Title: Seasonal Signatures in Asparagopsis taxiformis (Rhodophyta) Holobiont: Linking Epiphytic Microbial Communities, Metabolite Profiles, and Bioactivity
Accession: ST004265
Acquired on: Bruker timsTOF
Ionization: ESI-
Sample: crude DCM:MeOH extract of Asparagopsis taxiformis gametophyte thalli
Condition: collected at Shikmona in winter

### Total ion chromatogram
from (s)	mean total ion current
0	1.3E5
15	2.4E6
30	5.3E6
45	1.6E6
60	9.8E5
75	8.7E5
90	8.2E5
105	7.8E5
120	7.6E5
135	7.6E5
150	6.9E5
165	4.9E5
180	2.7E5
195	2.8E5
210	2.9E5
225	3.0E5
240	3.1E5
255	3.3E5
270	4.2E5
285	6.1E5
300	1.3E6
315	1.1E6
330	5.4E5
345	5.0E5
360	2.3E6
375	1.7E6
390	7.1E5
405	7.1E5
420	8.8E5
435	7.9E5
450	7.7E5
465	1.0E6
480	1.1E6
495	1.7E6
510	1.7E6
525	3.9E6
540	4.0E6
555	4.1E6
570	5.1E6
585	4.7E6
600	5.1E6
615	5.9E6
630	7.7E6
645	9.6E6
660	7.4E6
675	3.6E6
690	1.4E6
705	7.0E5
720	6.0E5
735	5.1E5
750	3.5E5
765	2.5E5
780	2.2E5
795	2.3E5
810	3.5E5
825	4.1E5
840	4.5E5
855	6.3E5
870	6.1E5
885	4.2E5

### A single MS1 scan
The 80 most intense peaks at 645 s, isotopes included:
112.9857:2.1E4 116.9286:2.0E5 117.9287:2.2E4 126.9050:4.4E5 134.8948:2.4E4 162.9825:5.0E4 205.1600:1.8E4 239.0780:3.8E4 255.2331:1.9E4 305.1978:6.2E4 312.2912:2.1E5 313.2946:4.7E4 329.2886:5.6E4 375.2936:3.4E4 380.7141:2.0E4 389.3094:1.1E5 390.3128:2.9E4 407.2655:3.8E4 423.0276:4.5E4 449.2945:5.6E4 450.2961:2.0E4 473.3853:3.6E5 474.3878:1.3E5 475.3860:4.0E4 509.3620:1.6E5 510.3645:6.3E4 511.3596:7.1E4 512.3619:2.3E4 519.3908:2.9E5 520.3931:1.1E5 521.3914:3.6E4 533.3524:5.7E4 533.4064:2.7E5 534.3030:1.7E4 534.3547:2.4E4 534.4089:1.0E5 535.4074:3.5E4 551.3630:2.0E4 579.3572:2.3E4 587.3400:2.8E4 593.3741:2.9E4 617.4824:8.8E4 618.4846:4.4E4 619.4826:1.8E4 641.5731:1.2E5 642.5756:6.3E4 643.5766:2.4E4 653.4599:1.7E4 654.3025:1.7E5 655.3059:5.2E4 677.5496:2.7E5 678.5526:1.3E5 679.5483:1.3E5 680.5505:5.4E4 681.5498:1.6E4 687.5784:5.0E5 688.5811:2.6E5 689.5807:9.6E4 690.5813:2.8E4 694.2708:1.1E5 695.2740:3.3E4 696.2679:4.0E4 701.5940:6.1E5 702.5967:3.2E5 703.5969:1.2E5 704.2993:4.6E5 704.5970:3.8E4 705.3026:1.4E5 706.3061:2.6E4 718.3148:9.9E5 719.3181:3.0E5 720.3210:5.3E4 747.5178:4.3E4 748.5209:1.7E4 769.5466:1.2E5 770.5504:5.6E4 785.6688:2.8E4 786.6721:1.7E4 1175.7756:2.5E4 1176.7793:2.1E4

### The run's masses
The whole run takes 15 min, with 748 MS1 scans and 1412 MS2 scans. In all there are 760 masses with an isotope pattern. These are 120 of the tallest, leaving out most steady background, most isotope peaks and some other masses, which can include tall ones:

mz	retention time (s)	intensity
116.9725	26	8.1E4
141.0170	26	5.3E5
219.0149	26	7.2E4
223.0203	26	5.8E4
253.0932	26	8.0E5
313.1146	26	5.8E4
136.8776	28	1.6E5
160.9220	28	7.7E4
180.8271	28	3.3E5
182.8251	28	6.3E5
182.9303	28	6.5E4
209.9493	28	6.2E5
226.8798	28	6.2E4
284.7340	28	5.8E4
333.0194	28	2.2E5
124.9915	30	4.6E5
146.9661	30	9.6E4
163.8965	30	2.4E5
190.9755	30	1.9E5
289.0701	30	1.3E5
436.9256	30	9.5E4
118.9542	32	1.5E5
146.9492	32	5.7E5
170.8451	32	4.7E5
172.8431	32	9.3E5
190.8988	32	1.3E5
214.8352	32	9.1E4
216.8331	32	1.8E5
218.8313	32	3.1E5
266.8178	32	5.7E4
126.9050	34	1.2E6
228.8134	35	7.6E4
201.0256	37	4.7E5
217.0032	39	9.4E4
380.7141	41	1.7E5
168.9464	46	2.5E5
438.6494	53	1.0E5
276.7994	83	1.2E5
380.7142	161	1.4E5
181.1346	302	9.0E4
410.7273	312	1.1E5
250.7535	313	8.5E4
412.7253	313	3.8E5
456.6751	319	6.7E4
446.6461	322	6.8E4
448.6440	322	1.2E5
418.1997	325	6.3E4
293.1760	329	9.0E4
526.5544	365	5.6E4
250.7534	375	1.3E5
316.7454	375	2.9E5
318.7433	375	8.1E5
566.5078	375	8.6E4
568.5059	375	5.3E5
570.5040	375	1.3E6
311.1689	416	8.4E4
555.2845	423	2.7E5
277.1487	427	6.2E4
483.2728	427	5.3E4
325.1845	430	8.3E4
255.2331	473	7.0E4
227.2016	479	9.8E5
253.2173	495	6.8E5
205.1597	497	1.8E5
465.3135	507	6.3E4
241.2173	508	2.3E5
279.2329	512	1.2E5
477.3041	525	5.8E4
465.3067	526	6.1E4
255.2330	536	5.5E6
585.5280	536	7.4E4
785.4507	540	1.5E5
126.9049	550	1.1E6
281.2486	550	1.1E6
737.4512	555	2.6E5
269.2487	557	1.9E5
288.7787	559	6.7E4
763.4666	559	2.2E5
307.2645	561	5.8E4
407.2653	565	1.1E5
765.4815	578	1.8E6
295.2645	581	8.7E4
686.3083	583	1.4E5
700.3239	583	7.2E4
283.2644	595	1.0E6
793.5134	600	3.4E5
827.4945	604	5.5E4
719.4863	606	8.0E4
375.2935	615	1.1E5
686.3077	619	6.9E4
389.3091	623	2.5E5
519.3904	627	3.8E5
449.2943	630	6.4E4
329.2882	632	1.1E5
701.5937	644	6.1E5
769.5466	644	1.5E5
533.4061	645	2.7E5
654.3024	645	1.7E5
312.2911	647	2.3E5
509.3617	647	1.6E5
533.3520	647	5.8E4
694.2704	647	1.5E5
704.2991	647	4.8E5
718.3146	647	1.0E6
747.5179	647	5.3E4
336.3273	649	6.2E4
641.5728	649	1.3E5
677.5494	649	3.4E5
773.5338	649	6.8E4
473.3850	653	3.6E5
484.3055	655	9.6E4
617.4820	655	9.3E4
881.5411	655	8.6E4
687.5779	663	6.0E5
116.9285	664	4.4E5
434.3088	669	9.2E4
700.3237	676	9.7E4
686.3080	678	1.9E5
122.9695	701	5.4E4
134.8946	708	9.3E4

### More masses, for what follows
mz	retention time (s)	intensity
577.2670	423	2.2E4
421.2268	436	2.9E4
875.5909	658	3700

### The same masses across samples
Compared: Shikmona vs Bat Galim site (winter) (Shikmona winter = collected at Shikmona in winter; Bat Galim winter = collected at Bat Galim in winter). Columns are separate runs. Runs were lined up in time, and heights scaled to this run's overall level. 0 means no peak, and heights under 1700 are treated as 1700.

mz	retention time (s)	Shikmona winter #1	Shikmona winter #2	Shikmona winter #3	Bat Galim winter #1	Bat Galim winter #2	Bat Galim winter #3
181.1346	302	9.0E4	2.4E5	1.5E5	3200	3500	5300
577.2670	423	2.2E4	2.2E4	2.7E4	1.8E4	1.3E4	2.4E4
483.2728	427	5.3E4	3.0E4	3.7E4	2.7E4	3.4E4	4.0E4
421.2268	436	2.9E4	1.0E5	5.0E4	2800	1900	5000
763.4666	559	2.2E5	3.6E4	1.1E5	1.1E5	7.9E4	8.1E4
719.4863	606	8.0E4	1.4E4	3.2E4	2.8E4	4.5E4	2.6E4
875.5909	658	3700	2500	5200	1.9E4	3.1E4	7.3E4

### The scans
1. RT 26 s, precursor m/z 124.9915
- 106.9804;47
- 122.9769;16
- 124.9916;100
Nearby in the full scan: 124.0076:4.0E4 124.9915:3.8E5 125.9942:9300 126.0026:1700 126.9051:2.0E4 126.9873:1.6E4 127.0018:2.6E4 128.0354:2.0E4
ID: Ion C2H5O4S-, likely [M-H]- of C2H6O4S; structure open.
Annotated peaks: 106.9804: C2H3O3S- (loss of H2O); 124.9916: C2H5O4S- (precursor)
Structure candidates for C2H6O4S [M-H]-, most likely first: 0.50 Isethionic acid, O=S(=O)(O)CCO; 0.05 1-hydroxyethane-1-sulfonic acid, CC(O)S(=O)(=O)O; 0.45 other

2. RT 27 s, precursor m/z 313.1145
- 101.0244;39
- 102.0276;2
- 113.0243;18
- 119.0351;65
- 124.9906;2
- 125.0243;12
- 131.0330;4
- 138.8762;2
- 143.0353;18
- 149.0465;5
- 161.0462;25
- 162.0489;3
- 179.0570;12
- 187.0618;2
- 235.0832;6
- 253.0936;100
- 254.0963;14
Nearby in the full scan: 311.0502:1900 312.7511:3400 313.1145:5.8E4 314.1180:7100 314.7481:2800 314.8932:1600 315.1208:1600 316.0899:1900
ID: Ion C11H21O10-, likely [M+CH3COO]- of C9H18O8; structure open.
Annotated peaks: 101.0244: C4H5O3-; 113.0243: C5H5O3-; 119.0351: C4H7O4-; 125.0243: C6H5O3-; 143.0353: C6H7O4-; 149.0465: C5H9O5-; 161.0462: C6H9O5-; 179.0570: C6H11O6-; 235.0832: C9H15O7- (loss of C2H6O3); 253.0936: C9H17O8- (loss of C2H4O2)
Structure candidates for C9H18O8 [M+CH3COO]-, most likely first: 0.19 3-(2,3-dihydroxypropoxy)-6-(hydroxymethyl)oxane-2,4,5-triol, OCC(O)COC1C(O)OC(CO)C(O)C1O; 0.12 OCC(O)COC1OC(CO)C(O)C(O)C1O; 0.09 2-(alpha-galactosyl)glycerol, OCC(CO)OC1OC(CO)C(O)C(O)C1O; 0.03 6-(2,3-dihydroxypropoxymethyl)oxane-2,3,4,5-tetrol, OCC(O)COCC1OC(O)C(O)C(O)C1O; 0.57 other

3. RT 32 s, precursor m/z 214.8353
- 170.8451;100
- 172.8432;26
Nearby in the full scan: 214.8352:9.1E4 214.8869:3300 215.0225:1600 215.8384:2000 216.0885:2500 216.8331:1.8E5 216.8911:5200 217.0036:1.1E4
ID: [M-H]- of C2H2Br2O2, probably Dibromoacetic acid, O=C(O)C(Br)Br. Class: Carboxylic acids and derivatives.
Annotated peaks: 170.8451: CHBr2- (loss of CO2)
Structure candidates for C2H2Br2O2 [M-H]-, most likely first: 0.81 Dibromoacetic acid, O=C(O)C(Br)Br; 0.19 other

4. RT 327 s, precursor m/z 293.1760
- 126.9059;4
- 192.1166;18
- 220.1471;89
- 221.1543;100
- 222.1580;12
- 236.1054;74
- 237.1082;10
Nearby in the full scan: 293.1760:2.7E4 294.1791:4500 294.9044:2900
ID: [M-H]- of C17H26O4; a weak lead is CC(C)(C)C1=CC(O)(CCC(=O)O)C=C(C(C)(C)C)C1=O or something close to it. Class: Prenol lipids.
Annotated peaks: 192.1166: C12H16O2-•; 220.1471: C14H20O2-•; 221.1543: C14H21O2- (loss of C3H4O2); 236.1054: C13H16O4-•
Structure candidates for C17H26O4 [M-H]-, most likely first: 0.44 CC(C)(C)C1=CC(O)(CCC(=O)O)C=C(C(C)(C)C)C1=O; 0.10 2-(3,5-ditert-butyl-4-hydroxyphenoxy)propanoic acid, CC(Oc1cc(C(C)(C)C)c(O)c(C(C)(C)C)c1)C(=O)O; 0.46 other

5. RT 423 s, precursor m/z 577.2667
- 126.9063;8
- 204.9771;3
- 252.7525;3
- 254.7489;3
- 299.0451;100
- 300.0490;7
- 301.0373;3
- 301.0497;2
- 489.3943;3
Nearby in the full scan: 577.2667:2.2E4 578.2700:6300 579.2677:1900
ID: A weak lead: SQMG 16:0, C25H48O11S, [M+Na-2H]-. Another ion of the same compound would help confirm this.
Annotated peaks: 299.0451: C9H15O9S-

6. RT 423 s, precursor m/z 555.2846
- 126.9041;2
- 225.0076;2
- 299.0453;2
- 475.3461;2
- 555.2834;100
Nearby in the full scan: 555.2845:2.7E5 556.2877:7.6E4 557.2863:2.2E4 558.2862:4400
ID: Appears at about the same time as scan 5, and the two masses fit one molecule, C25H48O11S, as [M+Na-2H]- there and [M-H]- here. That would make the ion C25H47O11S-.
Annotated peaks: 225.0076: C6H9O7S-; 299.0453: C9H15O9S-; 555.2834: C25H47O11S- (precursor)

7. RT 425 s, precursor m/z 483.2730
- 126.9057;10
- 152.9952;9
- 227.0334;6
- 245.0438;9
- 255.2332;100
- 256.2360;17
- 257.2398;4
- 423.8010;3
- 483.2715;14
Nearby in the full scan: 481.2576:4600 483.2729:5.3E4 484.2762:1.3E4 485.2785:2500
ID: [M-H]- of LPG 16:0, C22H45O9P (rule-based lipid annotation). The spectrum gives chain length, not branching or attachment site.
Annotated peaks: 152.9952: C3H6O5P-; 227.0334: C6H12O7P-; 245.0438: C6H14O8P-; 255.2332: C16H31O2-; 483.2715: C22H44O9P- (precursor)

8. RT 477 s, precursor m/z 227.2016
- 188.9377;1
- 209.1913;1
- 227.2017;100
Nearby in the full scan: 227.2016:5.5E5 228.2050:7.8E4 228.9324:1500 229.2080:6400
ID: Ion C14H27O2-, likely [M-H]- of C14H28O2; structure open. Class: Fatty Acyls.
Annotated peaks: 209.1913: C14H25O- (loss of H2O); 227.2017: C14H27O2- (precursor)

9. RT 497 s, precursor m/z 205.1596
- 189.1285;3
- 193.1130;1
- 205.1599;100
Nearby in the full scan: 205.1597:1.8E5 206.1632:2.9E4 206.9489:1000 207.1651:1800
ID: Ion C14H21O-, likely [M-H]- of C14H22O; structure open. Class: Benzene and substituted derivatives. A better scan would help confirm this.
Annotated peaks: 189.1285: C13H17O- (loss of CH4); 205.1599: C14H21O- (precursor)
Structure candidates for C14H22O [M-H]-, most likely first: 0.30 2,4-di-tert-Butylphenol, CC(C)(C)c1ccc(O)c(C(C)(C)C)c1; 0.17 2,6-Di-tert-butylphenol, CC(C)(C)c1cccc(C(C)(C)C)c1O; 0.15 2,5-Di-tert-butylphenol, CC(C)(C)c1ccc(C(C)(C)C)c(O)c1; 0.07 3,5-Di-tert-butylphenol, CC(C)(C)c1cc(O)cc(C(C)(C)C)c1; 0.03 3,4-ditert-butylphenol, CC(C)(C)c1ccc(O)cc1C(C)(C)C; 0.28 other

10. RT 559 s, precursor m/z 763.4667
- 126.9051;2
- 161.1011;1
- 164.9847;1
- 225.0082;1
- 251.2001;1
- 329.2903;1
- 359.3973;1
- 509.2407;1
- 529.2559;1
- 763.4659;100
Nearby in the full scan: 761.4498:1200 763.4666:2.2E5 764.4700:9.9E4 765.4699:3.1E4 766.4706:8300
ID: sulfoquinovosyldiacylglycerol; SQDG 30:1; C39H72O12S; [M-H]-. Only the total of carbons and double bonds is known.
Annotated peaks: 161.1011: C8H17OS-; 225.0082: C6H9O7S-; 763.4659: C39H71O12S- (precursor)

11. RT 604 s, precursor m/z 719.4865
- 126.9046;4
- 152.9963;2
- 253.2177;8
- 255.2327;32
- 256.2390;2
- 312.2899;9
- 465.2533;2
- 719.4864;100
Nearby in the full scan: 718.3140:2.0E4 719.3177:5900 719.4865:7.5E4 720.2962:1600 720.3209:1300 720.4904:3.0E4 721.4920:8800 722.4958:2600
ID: Lipid: PG 16:0_16:1 (C38H73O10P, [M-H]-). Chain lengths come from the fragments; sn-positions and double-bond positions are open.
Annotated peaks: 152.9963: C3H6O5P-; 253.2177: C16H29O2-; 255.2327: C16H31O2-; 719.4864: C38H72O10P- (precursor)

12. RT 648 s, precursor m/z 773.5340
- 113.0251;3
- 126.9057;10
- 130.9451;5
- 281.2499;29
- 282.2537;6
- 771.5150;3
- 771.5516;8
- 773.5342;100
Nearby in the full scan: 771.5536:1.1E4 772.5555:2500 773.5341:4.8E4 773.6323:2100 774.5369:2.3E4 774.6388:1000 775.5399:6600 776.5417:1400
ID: Ion C42H78O10P-, likely [M-H]- of C42H79O10P; structure open. Class: Glycerophospholipids.
Annotated peaks: 113.0251: C5H5O3-; 281.2499: C18H33O2-; 773.5342: C42H78O10P- (precursor)

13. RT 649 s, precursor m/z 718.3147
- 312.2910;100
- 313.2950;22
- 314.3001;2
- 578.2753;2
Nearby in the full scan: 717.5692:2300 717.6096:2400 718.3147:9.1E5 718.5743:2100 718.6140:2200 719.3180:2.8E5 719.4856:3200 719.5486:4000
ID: Formula C37H43F2N7O6 ([M-H]-), rings plus double bonds: 19. No structure assigned.

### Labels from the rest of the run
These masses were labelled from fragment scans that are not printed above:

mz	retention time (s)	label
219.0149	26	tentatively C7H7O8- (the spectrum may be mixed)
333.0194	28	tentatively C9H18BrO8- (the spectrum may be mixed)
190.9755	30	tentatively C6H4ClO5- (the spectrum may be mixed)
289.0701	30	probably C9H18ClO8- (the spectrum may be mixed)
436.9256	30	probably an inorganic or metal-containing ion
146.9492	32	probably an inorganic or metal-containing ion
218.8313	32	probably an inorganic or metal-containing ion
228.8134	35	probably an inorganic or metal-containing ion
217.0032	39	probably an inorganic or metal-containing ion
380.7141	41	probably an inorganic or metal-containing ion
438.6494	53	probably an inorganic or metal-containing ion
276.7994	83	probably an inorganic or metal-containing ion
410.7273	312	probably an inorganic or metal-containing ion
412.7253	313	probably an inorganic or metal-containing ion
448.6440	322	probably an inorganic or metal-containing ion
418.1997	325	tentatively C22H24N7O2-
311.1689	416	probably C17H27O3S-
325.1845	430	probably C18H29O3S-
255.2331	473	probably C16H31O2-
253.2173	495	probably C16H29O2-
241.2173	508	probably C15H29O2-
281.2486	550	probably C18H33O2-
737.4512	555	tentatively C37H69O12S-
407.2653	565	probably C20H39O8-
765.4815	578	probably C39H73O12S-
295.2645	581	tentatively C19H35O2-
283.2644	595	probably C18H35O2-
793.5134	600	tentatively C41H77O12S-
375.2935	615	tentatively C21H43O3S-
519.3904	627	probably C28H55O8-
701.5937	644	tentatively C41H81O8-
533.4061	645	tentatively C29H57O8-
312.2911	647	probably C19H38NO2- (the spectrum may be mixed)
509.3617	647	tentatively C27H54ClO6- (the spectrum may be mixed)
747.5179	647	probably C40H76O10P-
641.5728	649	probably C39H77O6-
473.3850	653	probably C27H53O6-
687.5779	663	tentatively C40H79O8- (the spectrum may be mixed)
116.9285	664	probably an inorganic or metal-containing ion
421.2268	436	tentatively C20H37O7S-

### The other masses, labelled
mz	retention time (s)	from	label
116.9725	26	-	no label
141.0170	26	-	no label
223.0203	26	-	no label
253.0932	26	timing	probably [M-H]- of the molecule that gives 313.1146 (C9H18O8)
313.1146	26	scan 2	probably C9H18O8 [M+CH3COO]-
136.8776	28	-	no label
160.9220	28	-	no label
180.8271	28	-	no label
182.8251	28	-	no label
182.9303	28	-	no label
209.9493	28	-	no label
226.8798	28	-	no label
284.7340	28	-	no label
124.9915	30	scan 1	probably C2H6O4S [M-H]-
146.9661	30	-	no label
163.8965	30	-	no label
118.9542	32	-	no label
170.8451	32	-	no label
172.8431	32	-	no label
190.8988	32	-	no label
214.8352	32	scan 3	likely Dibromoacetic acid, C2H2Br2O2 [M-H]-
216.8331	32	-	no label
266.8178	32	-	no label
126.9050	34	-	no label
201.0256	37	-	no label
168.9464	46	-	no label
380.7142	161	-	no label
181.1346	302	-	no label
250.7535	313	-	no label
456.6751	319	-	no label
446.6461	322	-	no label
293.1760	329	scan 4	tentatively CC(C)(C)C1=CC(O)(CCC(=O)O)C=C(C(C)(C)C)C1=O or an isomer, C17H26O4 [M-H]-, usually a lab contaminant
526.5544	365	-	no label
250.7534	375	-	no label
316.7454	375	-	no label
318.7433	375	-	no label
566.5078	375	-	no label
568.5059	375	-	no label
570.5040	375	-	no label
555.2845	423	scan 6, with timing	probably [M-H]- of the molecule that gives 577.2670 (tentatively SQMG 16:0)
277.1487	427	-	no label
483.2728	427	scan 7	LPG 16:0, C22H45O9P [M-H]-
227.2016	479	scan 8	probably C14H28O2 [M-H]-
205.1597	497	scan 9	probably C14H22O [M-H]-
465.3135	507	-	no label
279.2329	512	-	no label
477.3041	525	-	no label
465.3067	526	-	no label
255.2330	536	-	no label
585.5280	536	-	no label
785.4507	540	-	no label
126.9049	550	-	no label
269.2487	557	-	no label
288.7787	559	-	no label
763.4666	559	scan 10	SQDG 30:1, C39H72O12S [M-H]-
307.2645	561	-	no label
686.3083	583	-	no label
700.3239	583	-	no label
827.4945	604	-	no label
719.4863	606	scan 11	PG 16:0_16:1 or its isomer BMP, C38H73O10P [M-H]-
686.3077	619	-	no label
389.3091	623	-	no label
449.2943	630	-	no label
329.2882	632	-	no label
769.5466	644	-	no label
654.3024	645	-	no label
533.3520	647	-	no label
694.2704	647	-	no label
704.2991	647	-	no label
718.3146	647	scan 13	probably C37H43F2N7O6 [M-H]-
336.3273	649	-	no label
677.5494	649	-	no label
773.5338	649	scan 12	probably C42H79O10P [M-H]-
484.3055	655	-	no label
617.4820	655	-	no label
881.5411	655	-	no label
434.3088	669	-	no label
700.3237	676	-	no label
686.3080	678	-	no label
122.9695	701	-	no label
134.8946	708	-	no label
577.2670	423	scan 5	tentatively SQMG 16:0, C25H48O11S [M+Na-2H]-
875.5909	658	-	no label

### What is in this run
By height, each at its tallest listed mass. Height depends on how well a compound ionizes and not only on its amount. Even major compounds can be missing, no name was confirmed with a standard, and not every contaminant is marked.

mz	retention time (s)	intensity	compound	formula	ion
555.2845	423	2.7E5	tentatively SQMG 16:0	C25H48O11S	probably [M-H]-
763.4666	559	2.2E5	SQDG 30:1	C39H72O12S	[M-H]-
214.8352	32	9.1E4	likely Dibromoacetic acid	C2H2Br2O2	[M-H]-
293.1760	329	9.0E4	tentatively CC(C)(C)C1=CC(O)(CCC(=O)O)C=C(C(C)(C)C)C1=O or an isomer, usually a lab contaminant	C17H26O4	[M-H]-
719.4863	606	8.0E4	PG 16:0_16:1 or its isomer BMP	C38H73O10P	[M-H]-
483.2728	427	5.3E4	LPG 16:0	C22H45O9P	[M-H]-

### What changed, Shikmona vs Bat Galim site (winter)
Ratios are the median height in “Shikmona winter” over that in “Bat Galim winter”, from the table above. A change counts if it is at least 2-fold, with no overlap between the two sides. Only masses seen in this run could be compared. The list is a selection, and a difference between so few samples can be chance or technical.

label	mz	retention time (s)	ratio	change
no label	181.1346	302	43	more in Shikmona winter
tentatively C20H37O7S-	421.2268	436	18	more in Shikmona winter
SQDG 30:1, C39H72O12S [M-H]-	763.4666	559	1.4	not clearly different
tentatively SQMG 16:0, C25H48O11S [M+Na-2H]-	577.2670	423	1.2	not clearly different
PG 16:0_16:1 or its isomer BMP, C38H73O10P [M-H]-	719.4863	606	1.1	not clearly different
LPG 16:0, C22H45O9P [M-H]-	483.2728	427	1.1	not clearly different
no label	875.5909	658	0.12	less in Shikmona winter